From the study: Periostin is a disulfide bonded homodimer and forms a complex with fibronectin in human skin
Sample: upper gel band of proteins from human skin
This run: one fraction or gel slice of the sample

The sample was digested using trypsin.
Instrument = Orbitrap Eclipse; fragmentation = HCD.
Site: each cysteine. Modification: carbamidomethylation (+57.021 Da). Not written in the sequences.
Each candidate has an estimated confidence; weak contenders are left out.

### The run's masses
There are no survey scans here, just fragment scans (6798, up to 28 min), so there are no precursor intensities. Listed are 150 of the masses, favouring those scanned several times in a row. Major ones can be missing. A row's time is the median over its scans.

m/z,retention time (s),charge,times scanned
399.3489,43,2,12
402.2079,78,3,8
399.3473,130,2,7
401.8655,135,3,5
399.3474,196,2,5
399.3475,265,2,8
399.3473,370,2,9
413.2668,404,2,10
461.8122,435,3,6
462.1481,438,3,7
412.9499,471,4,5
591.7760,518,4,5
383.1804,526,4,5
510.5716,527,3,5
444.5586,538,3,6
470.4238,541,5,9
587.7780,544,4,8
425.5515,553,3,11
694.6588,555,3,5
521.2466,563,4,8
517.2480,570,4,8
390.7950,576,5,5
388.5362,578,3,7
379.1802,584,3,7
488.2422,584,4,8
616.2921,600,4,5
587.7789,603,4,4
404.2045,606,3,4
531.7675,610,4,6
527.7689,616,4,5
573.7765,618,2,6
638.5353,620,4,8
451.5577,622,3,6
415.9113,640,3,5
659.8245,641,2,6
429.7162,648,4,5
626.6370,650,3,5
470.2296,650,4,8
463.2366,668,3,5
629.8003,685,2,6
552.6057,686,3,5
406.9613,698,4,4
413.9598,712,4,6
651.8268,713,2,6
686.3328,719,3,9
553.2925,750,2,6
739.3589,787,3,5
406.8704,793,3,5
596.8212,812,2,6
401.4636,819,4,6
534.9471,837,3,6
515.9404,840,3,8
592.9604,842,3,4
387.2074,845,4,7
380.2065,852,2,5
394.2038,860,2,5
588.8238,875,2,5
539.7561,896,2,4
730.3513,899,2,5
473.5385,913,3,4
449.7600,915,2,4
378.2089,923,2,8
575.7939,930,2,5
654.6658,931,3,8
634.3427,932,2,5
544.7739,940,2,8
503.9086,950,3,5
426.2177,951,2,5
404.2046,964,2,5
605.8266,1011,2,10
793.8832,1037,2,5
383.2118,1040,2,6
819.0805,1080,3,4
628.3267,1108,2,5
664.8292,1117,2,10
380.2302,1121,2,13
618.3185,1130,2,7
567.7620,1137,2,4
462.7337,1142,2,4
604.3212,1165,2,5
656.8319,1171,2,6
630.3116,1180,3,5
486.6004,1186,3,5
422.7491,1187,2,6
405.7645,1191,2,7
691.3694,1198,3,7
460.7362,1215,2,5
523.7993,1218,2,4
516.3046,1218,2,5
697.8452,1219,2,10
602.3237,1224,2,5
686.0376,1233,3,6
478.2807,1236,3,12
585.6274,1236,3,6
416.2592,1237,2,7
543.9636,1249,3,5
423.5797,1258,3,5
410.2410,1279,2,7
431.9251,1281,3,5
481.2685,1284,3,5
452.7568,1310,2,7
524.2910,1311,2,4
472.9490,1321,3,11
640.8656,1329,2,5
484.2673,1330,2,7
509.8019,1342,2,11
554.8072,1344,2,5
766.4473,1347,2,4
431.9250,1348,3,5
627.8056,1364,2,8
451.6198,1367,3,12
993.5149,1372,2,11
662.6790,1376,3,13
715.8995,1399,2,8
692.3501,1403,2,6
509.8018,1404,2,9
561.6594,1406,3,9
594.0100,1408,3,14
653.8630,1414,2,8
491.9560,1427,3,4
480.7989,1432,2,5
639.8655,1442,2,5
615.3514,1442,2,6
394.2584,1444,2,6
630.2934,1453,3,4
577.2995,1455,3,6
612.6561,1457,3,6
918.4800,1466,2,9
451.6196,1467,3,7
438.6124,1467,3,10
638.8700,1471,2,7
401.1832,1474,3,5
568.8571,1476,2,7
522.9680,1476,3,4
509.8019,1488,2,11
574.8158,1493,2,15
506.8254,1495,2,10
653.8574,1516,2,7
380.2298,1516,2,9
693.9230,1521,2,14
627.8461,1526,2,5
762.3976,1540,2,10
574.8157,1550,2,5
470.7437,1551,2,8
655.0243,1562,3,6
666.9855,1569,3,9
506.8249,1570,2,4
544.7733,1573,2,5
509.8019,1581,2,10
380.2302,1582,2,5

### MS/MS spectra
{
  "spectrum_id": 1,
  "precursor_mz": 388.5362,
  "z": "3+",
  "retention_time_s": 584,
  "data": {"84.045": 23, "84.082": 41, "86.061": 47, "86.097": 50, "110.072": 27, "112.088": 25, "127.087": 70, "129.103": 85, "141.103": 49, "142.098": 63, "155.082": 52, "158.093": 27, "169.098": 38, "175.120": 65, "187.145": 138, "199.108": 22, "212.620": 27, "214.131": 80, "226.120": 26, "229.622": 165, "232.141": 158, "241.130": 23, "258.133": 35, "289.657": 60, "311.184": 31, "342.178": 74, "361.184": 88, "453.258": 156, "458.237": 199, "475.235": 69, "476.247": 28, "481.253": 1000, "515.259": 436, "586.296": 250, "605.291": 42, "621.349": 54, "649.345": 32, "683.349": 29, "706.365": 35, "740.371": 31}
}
Peaks accounted for: 84.045: E-H2O immonium, 84.082: K-NH3 immonium, 86.097: L/I immonium, 112.088: R-NH3 immonium, 158.093: y1-NH3, 175.120: y1, 187.145: a2, 229.622: y4-H2O²⁺, 458.237: y4-H2O, 475.235: y8²⁺, 476.247: y4, 605.291: y5
Match: TLSEKETEAR
Estimated confidence: probable
Could also be: -
Source protein: Nucleoprotein TPR (TPR, P12270)

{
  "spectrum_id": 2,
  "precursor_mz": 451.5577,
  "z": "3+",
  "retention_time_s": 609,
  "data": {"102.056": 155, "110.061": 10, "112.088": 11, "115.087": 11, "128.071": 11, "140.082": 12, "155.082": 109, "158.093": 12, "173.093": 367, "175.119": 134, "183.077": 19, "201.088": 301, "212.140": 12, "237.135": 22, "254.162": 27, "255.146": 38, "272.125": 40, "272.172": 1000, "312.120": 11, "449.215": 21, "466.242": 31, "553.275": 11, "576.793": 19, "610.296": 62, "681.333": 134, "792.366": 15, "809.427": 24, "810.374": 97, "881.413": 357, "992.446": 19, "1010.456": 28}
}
Peaks accounted for: 102.056: E immonium, 112.088: R-NH3 immonium, 158.093: y1-NH3, 173.093: a2, 175.119: y1, 183.077: b2-H2O, 201.088: b2, 254.162: y2-H2O, 255.146: y2-NH3, 272.125: b3, 272.172: y2, 466.242: y4-H2O, 576.793: y11²⁺
Match: AEAEAGSPRPDPR
Estimated confidence: probable
Could also be: -
Source protein: Epiplakin (EPPK1, P58107)

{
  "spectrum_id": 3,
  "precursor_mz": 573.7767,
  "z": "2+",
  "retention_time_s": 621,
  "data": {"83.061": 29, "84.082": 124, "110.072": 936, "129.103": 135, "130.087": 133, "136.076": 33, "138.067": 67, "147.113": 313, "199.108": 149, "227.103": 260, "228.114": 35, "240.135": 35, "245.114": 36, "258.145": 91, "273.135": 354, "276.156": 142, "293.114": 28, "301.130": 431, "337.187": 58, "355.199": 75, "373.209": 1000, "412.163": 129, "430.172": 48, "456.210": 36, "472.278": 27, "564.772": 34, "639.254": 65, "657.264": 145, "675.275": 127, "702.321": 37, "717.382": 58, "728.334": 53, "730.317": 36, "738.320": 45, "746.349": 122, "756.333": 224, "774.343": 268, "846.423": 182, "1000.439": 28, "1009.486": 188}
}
Peaks accounted for: 84.082: K-NH3 immonium, 110.072: H immonium, 129.103: y1-H2O, 130.087: y1-NH3, 136.076: Y immonium, 147.113: y1, 199.108: internal-PE-CO, 227.103: internal-PE, 258.145: y2-H2O, 273.135: a2, 276.156: y2, 293.114: internal-YE, 301.130: b2, 355.199: y3-H2O, 373.209: y3, 412.163: b3-H2O, 430.172: b3, 472.278: y4, 564.772: precursor-H2O²⁺, 657.264: b6-H2O, 675.275: b6, 717.382: y7, 746.349: a7, 756.333: b7-H2O, 774.343: b7, 846.423: y8, 1000.439: b9, 1009.486: y9
Match: HYEGSTVPEK
Estimated confidence: secure
Could also be: -
Source protein: Haptoglobin (HP, P00738)

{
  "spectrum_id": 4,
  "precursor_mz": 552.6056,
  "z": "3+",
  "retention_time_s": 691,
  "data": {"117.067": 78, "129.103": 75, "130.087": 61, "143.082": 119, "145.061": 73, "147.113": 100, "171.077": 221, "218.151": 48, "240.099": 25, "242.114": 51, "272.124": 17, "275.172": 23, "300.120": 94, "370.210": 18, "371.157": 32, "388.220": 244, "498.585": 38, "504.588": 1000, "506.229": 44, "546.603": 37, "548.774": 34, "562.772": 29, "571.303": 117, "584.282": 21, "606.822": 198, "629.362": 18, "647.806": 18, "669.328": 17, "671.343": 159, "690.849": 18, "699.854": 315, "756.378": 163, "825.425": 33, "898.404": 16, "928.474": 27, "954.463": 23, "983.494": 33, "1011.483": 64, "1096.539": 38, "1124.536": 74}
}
Peaks accounted for: 117.067: a2, 129.103: y1-H2O, 130.087: y1-NH3, 143.082: internal-P(ox)G-CO, 145.061: b2, 147.113: y1, 171.077: internal-P(ox)G, 218.151: y2, 240.099: b3-H2O, 242.114: internal-P(ox)GA, 275.172: y3, 300.120: internal-P(ox)GE, 370.210: y4-H2O, 371.157: internal-P(ox)GEA, 388.220: y4, 504.588: y16³⁺, 546.603: precursor-H2O³⁺, 571.303: y12²⁺, 584.282: internal-P(ox)GEAGR, 606.822: y13²⁺, 629.362: y7, 671.343: y14²⁺, 690.849: y15-H2O²⁺, 699.854: y15²⁺, 756.378: y16²⁺, 898.404: b10, 928.474: y10
Match: GSP(ox)GEAGRP(ox)GEAGLP(ox)GAK
Estimated confidence: favoured
Could also be: -
Source protein: Collagen alpha-1(I) chain (COL1A1, P02452), if the peptide is right

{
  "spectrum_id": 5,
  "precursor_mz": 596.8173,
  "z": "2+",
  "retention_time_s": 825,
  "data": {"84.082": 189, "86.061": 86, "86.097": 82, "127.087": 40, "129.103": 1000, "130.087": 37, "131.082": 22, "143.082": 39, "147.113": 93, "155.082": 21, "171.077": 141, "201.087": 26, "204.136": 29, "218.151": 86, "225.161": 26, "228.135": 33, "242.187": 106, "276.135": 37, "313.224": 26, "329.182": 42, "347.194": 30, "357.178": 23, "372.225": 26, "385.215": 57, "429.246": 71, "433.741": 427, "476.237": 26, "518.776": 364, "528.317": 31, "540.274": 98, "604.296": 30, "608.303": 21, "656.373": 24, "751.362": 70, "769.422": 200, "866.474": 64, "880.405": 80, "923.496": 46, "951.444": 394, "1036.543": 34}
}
Peaks accounted for: 84.082: K-NH3 immonium, 86.097: L/I immonium, 129.103: y1-H2O, 130.087: y1-NH3, 147.113: y1, 218.151: y2, 225.161: b2-NH3, 242.187: b2, 313.224: b3, 329.182: y3-H2O, 347.194: y3, 476.237: y4, 540.274: y9²⁺, 604.296: y5, 751.362: y6, 880.405: y7, 951.444: y8
Match: LKAEFQEEAK
Estimated confidence: secure
Could also be: -
Source protein: Desmoplakin (DSP, P15924)

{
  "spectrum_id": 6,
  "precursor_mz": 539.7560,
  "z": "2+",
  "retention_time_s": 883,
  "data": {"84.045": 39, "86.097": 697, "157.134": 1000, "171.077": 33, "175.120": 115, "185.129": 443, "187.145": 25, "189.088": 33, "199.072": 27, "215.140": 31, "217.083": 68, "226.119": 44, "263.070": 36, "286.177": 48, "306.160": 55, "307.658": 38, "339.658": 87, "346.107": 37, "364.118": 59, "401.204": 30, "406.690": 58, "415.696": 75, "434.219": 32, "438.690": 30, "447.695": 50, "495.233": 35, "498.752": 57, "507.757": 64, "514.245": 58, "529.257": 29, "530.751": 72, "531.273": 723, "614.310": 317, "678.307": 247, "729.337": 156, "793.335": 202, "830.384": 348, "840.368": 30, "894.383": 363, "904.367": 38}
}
Peaks accounted for: 84.045: Q-NH3 immonium, 86.097: L/I immonium, 157.134: a2, 175.120: y1, 185.129: b2, 187.145: internal-LT-CO, 189.088: internal-TD-CO, 199.072: internal-TD-H2O, 215.140: internal-LT, 217.083: internal-TD, 226.119: internal-PQ, 263.070: internal-DM(ox), 286.177: b3, 306.160: y2, 307.658: y5-CH4SO²⁺, 339.658: y5²⁺, 346.107: internal-TDM(ox)-H2O, 364.118: internal-TDM(ox), 401.204: b4, 415.696: y7-CH4SO²⁺, 434.219: y3, 438.690: y7-H2O²⁺, 447.695: y7²⁺, 495.233: y8-H2O²⁺, 507.757: precursor-CH4SO²⁺, 514.245: y4-NH3, 530.751: precursor-H2O²⁺, 531.273: y4, 614.310: y5-CH4SO, 678.307: y5, 729.337: y6-CH4SO, 793.335: y6, 830.384: y7-CH4SO, 894.383: y7
Match: ALTDM(ox)PQMR
Estimated confidence: secure
Could also be: -
Source protein: Fibrinogen alpha chain (FGA, P02671)

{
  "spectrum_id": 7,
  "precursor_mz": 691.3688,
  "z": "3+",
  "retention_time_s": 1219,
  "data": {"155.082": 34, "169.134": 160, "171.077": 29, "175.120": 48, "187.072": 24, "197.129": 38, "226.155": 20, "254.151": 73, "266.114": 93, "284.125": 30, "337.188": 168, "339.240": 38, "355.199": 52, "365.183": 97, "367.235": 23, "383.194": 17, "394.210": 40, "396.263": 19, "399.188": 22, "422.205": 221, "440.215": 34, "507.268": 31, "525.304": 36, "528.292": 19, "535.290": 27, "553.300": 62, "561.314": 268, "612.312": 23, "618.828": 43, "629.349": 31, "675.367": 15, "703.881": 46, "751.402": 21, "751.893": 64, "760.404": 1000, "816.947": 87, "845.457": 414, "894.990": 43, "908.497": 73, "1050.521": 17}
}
Peaks accounted for: 155.082: internal-GP, 169.134: internal-PV-CO, 171.077: internal-P(ox)G, 175.120: y1, 187.072: b2, 197.129: internal-PV, 254.151: internal-GPV, 266.114: b3-H2O, 284.125: b3, 355.199: a4, 365.183: b4-H2O, 367.235: internal-PVGL, 383.194: b4, 399.188: internal-P(ox)GID, 422.205: b5-H2O, 440.215: b5, 525.304: a6, 528.292: y6, 535.290: b6-H2O, 553.300: b6, 561.314: y12²⁺, 612.312: internal-P(ox)GIDGR, 618.828: y13²⁺, 629.349: y20³⁺, 675.367: y14²⁺, 703.881: y15²⁺, 751.402: y16-H2O²⁺, 751.893: y16-NH3²⁺, 760.404: y16²⁺, 816.947: y17²⁺, 845.457: y18²⁺, 894.990: y19²⁺, 908.497: y10
Match: EGPVGLP(ox)GIDGRP(ox)GPIGPAGAR
Estimated confidence: favoured
Could also be: -
Source protein: Collagen alpha-2(I) chain (COL1A2, P08123), if the peptide is right

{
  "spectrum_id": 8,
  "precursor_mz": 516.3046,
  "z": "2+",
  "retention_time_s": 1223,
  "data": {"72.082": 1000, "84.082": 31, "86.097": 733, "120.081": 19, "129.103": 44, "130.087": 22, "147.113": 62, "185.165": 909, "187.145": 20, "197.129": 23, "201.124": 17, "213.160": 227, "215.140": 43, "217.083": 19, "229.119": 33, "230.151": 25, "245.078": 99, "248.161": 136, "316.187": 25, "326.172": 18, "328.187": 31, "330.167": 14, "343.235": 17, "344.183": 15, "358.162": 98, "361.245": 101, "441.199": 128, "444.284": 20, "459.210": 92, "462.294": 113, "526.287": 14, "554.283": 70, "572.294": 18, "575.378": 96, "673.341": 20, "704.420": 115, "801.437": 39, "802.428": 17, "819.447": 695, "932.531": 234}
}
Peaks accounted for: 72.082: V immonium, 84.082: K-NH3 immonium, 86.097: L/I immonium, 129.103: y1-H2O, 130.087: y1-NH3, 147.113: y1, 185.165: a2, 187.145: internal-LT-CO, 197.129: internal-LT-H2O, 201.124: internal-LD-CO, 213.160: b2, 215.140: internal-LT, 217.083: internal-DE-CO, 229.119: internal-LD, 230.151: y2-H2O, 245.078: internal-DE, 248.161: y2, 316.187: internal-TLT, 326.172: internal-ELT-H2O, 328.187: b3, 343.235: y3-H2O, 344.183: internal-ELT, 358.162: internal-LDE, 361.245: y3, 444.284: y4-H2O, 459.210: internal-DELT, 462.294: y4, 575.378: y5, 704.420: y6, 801.437: y7-H2O, 802.428: y7-NH3, 819.447: y7, 932.531: y8
Match: VLDELTLTK
Estimated confidence: secure
Could also be: -
Source protein: Keratin, type I cytoskeletal 10 (KRT10, P13645) (or a close relative)

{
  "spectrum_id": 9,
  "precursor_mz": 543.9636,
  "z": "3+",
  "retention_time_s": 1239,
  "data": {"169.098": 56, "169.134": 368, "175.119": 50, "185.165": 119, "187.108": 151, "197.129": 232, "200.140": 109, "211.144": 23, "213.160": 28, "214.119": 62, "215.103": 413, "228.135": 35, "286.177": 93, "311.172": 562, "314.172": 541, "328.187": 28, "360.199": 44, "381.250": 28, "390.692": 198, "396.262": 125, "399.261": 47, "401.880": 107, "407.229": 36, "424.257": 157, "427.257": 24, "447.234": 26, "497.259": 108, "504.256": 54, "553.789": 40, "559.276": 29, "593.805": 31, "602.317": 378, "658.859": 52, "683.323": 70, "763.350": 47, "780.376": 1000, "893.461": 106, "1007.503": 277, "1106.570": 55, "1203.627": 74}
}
Peaks accounted for: 169.134: internal-PV-CO, 175.119: y1, 185.165: internal-VI-CO, 187.108: a2, 197.129: internal-PV, 200.140: internal-NL-CO, 211.144: internal-IP, 213.160: internal-VI, 214.119: internal-VN, 215.103: b2, 228.135: internal-NL, 286.177: a3, 311.172: internal-PVN, 314.172: b3, 328.187: internal-DVI, 360.199: y3, 390.692: y7²⁺, 399.261: a4, 424.257: internal-IPVN, 427.257: b4, 447.234: y8²⁺, 497.259: y4, 504.256: y9²⁺, 553.789: y10²⁺, 593.805: y11-NH3²⁺, 602.317: y11²⁺, 658.859: y12²⁺, 683.323: y6, 763.350: y7-NH3, 780.376: y7, 893.461: y8, 1007.503: y9, 1106.570: y10, 1203.627: y11
Match: VDVIPVNLPGEHGQR
Estimated confidence: secure
Could also be: -
Source protein: Fibronectin (FN1, P02751)

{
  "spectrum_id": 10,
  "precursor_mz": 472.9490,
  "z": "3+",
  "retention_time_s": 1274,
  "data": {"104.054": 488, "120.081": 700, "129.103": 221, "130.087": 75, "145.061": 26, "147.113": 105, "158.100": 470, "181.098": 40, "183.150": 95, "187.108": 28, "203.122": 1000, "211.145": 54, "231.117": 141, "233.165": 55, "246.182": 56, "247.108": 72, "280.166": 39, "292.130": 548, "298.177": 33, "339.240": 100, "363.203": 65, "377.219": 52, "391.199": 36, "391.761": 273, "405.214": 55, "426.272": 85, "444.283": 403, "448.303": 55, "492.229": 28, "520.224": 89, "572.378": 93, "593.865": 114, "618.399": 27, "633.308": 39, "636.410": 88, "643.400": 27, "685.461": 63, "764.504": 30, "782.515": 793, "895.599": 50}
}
Peaks accounted for: 104.054: M immonium, 120.081: F immonium, 129.103: y1-H2O, 130.087: y1-NH3, 145.061: internal-SG, 147.113: y1, 183.150: internal-IP-CO, 187.108: internal-VS, 203.122: a2, 211.145: internal-IP, 231.117: b2, 246.182: y2, 280.166: internal-PTV-H2O, 292.130: internal-SGF, 298.177: internal-PTV, 339.240: internal-PLK, 391.199: internal-VSGF, 391.761: y7²⁺, 405.214: internal-SGFI, 426.272: y4-H2O, 444.283: y4, 448.303: y8²⁺, 572.378: y5, 593.865: y11²⁺, 636.410: internal-PLKPTV, 643.400: y12²⁺, 685.461: y6, 764.504: y7-H2O, 782.515: y7, 895.599: y8
Match: MVSGFIPLKPTVK
Estimated confidence: secure
Could also be: -
Source protein: Alpha-2-macroglobulin (A2M, P01023) (or a close relative)

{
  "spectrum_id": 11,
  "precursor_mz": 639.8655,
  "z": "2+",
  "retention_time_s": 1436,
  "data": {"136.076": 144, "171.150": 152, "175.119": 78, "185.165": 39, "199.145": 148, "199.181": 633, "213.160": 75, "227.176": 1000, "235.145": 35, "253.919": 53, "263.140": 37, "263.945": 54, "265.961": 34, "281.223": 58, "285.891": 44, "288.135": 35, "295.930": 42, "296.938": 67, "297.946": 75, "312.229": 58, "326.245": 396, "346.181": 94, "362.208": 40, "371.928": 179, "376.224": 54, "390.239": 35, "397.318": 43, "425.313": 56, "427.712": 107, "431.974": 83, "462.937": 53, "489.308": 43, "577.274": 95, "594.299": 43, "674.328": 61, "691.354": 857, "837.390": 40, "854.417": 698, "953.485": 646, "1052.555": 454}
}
Peaks accounted for: 136.076: Y immonium, 171.150: internal-VV-CO, 175.119: y1, 185.165: internal-LV-CO, 199.145: internal-VV, 199.181: a2, 213.160: internal-LV, 227.176: b2, 235.145: internal-VY-CO, 263.140: internal-VY, 288.135: internal-PW(kyn), 312.229: internal-LVV, 326.245: b3, 346.181: y5²⁺, 362.208: internal-VVY, 397.318: a4, 425.313: b4, 427.712: y6²⁺, 577.274: y4-NH3, 594.299: y4, 674.328: y5-NH3, 691.354: y5, 837.390: y6-NH3, 854.417: y6, 953.485: y7, 1052.555: y8
Match: LLVVYPW(kyn)TQR
Estimated confidence: probable
Could also be: -
Source protein: Hemoglobin subunit beta (HBB, P68871) (or a close relative)

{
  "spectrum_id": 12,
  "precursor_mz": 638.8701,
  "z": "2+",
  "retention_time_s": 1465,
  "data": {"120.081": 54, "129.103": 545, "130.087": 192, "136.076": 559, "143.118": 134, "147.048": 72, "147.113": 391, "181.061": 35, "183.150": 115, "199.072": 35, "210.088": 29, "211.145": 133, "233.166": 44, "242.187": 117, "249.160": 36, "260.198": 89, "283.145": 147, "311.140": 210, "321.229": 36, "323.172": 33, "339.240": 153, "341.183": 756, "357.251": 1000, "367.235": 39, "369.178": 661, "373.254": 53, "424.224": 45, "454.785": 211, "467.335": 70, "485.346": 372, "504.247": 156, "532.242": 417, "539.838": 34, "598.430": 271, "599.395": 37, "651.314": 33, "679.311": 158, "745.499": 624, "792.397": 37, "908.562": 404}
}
Peaks accounted for: 120.081: F immonium, 129.103: y1-H2O, 130.087: y1-NH3, 136.076: Y immonium, 147.113: y1, 181.061: b2-H2O, 183.150: internal-PL-CO, 199.072: b2, 211.145: internal-PL, 242.187: y2-H2O, 260.198: y2, 283.145: internal-YF-CO, 311.140: internal-YF, 339.240: y3-H2O, 341.183: a4, 357.251: y3, 369.178: b4, 373.254: y6²⁺, 424.224: internal-LYF, 454.785: y7²⁺, 467.335: y4-H2O, 485.346: y4, 504.247: a5, 532.242: b5, 539.838: y9²⁺, 598.430: y5, 651.314: a6, 679.311: b6, 745.499: y6, 792.397: b7, 908.562: y7
Match: (pyro)-QSGLYFIKPLK
Estimated confidence: secure
Could also be: -
Source protein: Fibrinogen gamma chain (FGG, P02679)

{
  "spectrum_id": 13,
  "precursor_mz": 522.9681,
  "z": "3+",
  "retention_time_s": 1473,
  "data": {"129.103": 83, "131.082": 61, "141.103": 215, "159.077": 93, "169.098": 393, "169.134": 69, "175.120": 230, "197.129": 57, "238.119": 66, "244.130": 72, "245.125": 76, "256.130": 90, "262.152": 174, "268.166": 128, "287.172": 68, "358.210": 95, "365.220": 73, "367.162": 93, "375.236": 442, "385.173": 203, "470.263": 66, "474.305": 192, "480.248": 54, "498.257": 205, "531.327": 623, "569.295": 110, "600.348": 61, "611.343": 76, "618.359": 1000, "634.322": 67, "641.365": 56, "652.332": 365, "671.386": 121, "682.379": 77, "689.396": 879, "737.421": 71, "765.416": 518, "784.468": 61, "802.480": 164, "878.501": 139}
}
Peaks accounted for: 131.082: internal-AS-CO, 141.103: a2, 159.077: internal-AS, 169.098: b2, 169.134: internal-PV-CO, 175.120: y1, 197.129: internal-PV, 238.119: internal-PAS-H2O, 244.130: internal-SGV, 245.125: y2-NH3, 256.130: internal-PAS, 262.152: y2, 268.166: b3, 358.210: y3-NH3, 365.220: b4, 375.236: y3, 385.173: internal-PASE, 474.305: y4, 498.257: internal-PASEL, 531.327: y5, 600.348: y6-H2O, 611.343: internal-PASELL, 618.359: y6, 634.322: b7-H2O, 641.365: y13-H2O²⁺, 652.332: b7, 671.386: y7-H2O, 689.396: y7, 737.421: a8, 765.416: b8, 784.468: y8-H2O, 802.480: y8, 878.501: b9
Match: APVPASELLASGVLSR
Estimated confidence: secure
Could also be: -
Source protein: Plectin (PLEC, Q15149)

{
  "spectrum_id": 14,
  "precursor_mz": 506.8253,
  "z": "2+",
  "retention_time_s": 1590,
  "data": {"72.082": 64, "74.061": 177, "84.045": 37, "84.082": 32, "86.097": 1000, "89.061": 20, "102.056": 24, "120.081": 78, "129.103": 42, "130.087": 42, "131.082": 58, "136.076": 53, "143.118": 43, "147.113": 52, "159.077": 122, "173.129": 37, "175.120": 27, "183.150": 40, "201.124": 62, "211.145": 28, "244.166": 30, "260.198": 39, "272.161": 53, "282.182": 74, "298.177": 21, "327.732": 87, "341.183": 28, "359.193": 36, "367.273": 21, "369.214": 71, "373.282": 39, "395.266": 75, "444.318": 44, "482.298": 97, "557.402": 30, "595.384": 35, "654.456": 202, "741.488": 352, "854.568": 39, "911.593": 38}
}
Peaks accounted for: 74.061: a1, 84.082: K-NH3 immonium, 86.097: L/I immonium, 129.103: y1-H2O, 130.087: y1-NH3, 131.082: a2, 147.113: y1, 159.077: b2, 173.129: internal-IS-CO, 183.150: internal-PL-CO, 201.124: internal-IS, 211.145: internal-PL, 244.166: a3, 260.198: y2, 272.161: b3, 282.182: internal-PLA, 298.177: internal-ISP, 327.732: y6²⁺, 341.183: b4-H2O, 359.193: b4, 369.214: internal-SPLA, 373.282: y3, 395.266: internal-PLAL, 444.318: y4, 557.402: y5, 654.456: y6, 741.488: y7, 854.568: y8, 911.593: y9
Match: TGISPLALIK
Estimated confidence: secure
Could also be: -
Source protein: Apolipoprotein B-100 (APOB, P04114)

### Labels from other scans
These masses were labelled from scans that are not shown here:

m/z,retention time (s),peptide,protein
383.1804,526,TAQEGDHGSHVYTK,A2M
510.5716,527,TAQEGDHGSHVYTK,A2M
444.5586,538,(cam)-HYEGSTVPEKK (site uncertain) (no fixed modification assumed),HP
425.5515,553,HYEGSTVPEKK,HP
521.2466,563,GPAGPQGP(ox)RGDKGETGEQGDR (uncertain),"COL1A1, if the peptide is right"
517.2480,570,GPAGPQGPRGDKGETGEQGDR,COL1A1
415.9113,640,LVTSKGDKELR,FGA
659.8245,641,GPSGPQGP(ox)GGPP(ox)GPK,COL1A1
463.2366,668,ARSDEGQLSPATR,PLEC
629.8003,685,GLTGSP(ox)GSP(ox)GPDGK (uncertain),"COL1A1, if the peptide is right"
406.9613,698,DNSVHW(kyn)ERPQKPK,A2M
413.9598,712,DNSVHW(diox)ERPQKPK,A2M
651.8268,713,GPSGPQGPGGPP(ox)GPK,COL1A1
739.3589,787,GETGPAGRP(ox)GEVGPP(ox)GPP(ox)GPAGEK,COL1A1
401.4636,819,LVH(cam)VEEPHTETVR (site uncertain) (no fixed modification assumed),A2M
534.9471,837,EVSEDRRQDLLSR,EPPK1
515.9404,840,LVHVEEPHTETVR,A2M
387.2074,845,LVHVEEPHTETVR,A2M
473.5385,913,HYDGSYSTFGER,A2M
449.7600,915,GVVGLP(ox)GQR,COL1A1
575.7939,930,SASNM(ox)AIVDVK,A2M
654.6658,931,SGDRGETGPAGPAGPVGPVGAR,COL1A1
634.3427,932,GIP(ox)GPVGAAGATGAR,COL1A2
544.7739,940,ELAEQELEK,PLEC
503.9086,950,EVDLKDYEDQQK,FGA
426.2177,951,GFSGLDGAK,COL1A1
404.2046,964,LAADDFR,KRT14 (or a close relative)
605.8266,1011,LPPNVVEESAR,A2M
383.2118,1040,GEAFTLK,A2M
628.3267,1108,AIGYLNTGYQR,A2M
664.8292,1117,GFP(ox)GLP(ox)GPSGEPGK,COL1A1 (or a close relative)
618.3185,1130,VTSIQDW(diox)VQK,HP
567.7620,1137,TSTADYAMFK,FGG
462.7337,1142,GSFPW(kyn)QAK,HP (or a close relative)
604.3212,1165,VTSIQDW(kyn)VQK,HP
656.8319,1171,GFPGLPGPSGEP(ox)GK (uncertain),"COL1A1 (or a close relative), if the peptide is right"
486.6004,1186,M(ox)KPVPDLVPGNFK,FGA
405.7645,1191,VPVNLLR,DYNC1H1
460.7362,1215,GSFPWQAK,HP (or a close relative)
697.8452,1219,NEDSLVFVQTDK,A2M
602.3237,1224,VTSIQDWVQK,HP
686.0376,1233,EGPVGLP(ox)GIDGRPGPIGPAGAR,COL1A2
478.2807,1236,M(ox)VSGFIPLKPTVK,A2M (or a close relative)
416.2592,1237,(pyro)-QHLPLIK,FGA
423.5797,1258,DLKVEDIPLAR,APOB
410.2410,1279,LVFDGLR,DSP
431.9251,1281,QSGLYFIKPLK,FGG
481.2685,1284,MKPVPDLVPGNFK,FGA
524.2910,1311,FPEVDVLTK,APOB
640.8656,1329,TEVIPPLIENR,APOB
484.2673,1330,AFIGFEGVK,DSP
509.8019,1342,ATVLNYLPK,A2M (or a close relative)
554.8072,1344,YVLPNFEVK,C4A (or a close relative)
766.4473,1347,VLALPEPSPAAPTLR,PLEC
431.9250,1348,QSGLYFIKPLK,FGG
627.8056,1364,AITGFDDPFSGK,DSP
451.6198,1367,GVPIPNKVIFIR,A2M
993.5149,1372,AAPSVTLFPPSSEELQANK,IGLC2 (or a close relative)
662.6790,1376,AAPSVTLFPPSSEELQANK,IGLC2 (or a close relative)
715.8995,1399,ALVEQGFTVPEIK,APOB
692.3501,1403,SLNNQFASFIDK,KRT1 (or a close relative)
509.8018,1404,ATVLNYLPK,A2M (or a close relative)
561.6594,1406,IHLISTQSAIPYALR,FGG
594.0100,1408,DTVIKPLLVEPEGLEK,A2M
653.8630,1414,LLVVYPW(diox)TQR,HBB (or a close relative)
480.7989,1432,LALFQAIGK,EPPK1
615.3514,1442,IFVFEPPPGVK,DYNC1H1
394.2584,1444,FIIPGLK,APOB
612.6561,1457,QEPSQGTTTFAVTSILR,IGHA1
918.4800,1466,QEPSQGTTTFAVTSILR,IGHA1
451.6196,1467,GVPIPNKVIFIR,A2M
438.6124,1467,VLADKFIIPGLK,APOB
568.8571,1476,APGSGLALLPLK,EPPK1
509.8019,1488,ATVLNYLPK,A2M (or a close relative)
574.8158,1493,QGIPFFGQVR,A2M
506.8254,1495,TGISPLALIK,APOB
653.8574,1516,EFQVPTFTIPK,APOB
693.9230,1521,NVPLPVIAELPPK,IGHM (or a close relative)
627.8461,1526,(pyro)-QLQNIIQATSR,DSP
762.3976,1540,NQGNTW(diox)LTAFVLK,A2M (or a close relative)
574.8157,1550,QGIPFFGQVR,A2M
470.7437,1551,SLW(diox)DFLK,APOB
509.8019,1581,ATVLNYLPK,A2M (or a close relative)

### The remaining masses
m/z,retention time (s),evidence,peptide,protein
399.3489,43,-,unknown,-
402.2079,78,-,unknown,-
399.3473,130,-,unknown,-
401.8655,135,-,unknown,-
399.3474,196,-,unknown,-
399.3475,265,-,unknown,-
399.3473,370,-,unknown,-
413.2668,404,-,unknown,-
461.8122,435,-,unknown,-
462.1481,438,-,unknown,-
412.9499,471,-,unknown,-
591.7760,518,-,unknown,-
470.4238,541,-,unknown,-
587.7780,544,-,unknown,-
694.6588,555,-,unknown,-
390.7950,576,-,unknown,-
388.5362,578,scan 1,TLSEKETEAR,TPR
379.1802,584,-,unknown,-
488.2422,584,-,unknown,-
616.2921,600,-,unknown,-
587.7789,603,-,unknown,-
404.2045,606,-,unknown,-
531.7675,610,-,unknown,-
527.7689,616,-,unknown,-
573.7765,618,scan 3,HYEGSTVPEK,HP
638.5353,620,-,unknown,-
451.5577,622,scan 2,AEAEAGSPRPDPR,EPPK1
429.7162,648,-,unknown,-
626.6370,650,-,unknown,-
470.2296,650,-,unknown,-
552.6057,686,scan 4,GSP(ox)GEAGRP(ox)GEAGLP(ox)GAK (uncertain),"COL1A1, if the peptide is right"
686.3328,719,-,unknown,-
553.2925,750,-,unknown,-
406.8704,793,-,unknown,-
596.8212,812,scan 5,LKAEFQEEAK,DSP
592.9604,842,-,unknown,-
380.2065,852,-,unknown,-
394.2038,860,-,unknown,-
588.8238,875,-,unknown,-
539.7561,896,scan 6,ALTDM(ox)PQMR,FGA
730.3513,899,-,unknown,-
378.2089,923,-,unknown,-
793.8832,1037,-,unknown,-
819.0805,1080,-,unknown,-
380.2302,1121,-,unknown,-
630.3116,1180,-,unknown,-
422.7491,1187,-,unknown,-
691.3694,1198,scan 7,EGPVGLP(ox)GIDGRP(ox)GPIGPAGAR (uncertain),"COL1A2, if the peptide is right"
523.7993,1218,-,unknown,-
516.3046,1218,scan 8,VLDELTLTK,KRT10 (or a close relative)
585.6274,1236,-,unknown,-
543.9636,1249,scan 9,VDVIPVNLPGEHGQR,FN1
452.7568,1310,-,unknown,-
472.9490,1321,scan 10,MVSGFIPLKPTVK,A2M (or a close relative)
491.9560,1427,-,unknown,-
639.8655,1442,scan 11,LLVVYPW(kyn)TQR,HBB (or a close relative)
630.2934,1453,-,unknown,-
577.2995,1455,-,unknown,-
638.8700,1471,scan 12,(pyro)-QSGLYFIKPLK,FGG
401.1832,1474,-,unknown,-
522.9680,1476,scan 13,APVPASELLASGVLSR,PLEC
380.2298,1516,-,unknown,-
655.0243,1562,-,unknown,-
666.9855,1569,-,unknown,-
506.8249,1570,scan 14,TGISPLALIK,APOB
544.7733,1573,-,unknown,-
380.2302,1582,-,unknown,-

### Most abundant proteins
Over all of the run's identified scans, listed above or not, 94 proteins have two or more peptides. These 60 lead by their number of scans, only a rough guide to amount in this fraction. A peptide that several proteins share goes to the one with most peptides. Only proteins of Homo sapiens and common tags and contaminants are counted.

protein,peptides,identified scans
"Alpha-2-macroglobulin (A2M, P01023)",60,425
"Desmoplakin (DSP, P15924)",177,371
"Plectin (PLEC, Q15149)",208,363
"Apolipoprotein B-100 (APOB, P04114)",141,327
"Collagen alpha-1(I) chain (COL1A1, P02452)",55,214
"Epiplakin (EPPK1, P58107)",78,163
"Filamin-A (FLNA, P21333)",82,154
"Fibrinogen alpha chain (FGA, P02671)",36,142
"Haptoglobin (HP, P00738)",26,132
"Spectrin alpha chain, erythrocytic 1 (SPTA1, P02549)",77,127
"Trypsin (P00761, Sus scrofa), a common contaminant",3,103
"Collagen alpha-2(I) chain (COL1A2, P08123)",37,100
"Fibrinogen gamma chain (FGG, P02679)",19,96
"Tenascin-X (TNXB, P22105)",61,80
"Fibrinogen beta chain (FGB, P02675)",20,79
"Fibronectin (FN1, P02751)",34,76
"Neuroblast differentiation-associated protein AHNAK (AHNAK, Q09666)",59,75
"Filamin-B (FLNB, O75369)",49,67
"Cytoplasmic dynein 1 heavy chain 1 (DYNC1H1, Q14204)",50,65
"Immunoglobulin heavy constant alpha 1 (IGHA1, P01876)",12,58
"Keratin, type II cytoskeletal 1 (KRT1, P04264)",24,53
"Keratin, type I cytoskeletal 10 (KRT10, P13645)",20,49
"Spectrin alpha chain, non-erythrocytic 1 (SPTAN1, Q13813)",32,41
"DNA-dependent protein kinase catalytic subunit (PRKDC, P78527)",36,39
"Keratin, type I cytoskeletal 14 (KRT14, P02533)",20,39
"Hemoglobin subunit beta (HBB, P68871)",10,35
"Plakophilin-1 (PKP1, Q13835)",21,33
"Keratin, type II cytoskeletal 6A (KRT6A, P02538) (or a close relative)",18,32
"Immunoglobulin lambda constant 2 (IGLC2, P0DOY2) (or a close relative)",4,31
"Collagen alpha-1(III) chain (COL3A1, P02461)",16,27
"Immunoglobulin heavy constant mu (IGHM, P01871)",8,25
"Keratin, type II cytoskeletal 5 (KRT5, P13647)",16,24
Immunoglobulin kappa light chain (P0DOX7),4,24
"Complement C3 (C3, P01024)",16,23
"Albumin (ALB, P02768)",13,23
"Prolow-density lipoprotein receptor-related protein 1 (LRP1, Q07954)",16,22
"Keratin, type II cytoskeletal 2 epidermal (KRT2, P35908)",16,22
"Junction plakoglobin (JUP, P14923)",14,22
"Myosin-9 (MYH9, P35579)",17,19
"Hemoglobin subunit alpha (HBA1, P69905)",4,19
"Desmoglein-1 (DSG1, Q02413)",12,17
"Protein AHNAK2 (AHNAK2, Q8IVF2)",13,14
"Basement membrane-specific heparan sulfate proteoglycan core protein (HSPG2, P98160)",13,14
"Collagen alpha-3(VI) chain (COL6A3, P12111)",11,13
"Actin, cytoplasmic 2 (ACTG1, P63261) (or a close relative)",7,13
"Collagen alpha-2(V) chain (COL5A2, P05997)",7,13
"Collagen alpha-1(V) chain (COL5A1, P20908)",6,13
Immunoglobulin gamma-1 heavy chain (P0DOX5) (or a close relative),7,11
"Spectrin beta chain, non-erythrocytic 1 (SPTBN1, Q01082)",8,9
"Ferritin heavy chain (FTH1, P02794)",5,9
"Spectrin beta chain, erythrocytic (SPTB, P11277)",7,8
"Complement C4-A (C4A, P0C0L4)",7,8
"Filaggrin-2 (FLG2, Q5D862)",7,8
"Collagen alpha-2(VI) chain (COL6A2, P12110)",6,7
"C4b-binding protein alpha chain (C4BPA, P04003)",5,6
Immunoglobulin lambda-1 light chain (P0DOX8) (or a close relative),4,6
"Immunoglobulin J chain (JCHAIN, P01591)",3,6
"Thrombospondin-1 (THBS1, P07996)",5,5
"Keratin, type I cytoskeletal 16 (KRT16, P08779)",5,5
"Lipopolysaccharide-responsive and beige-like anchor protein (LRBA, P50851)",5,5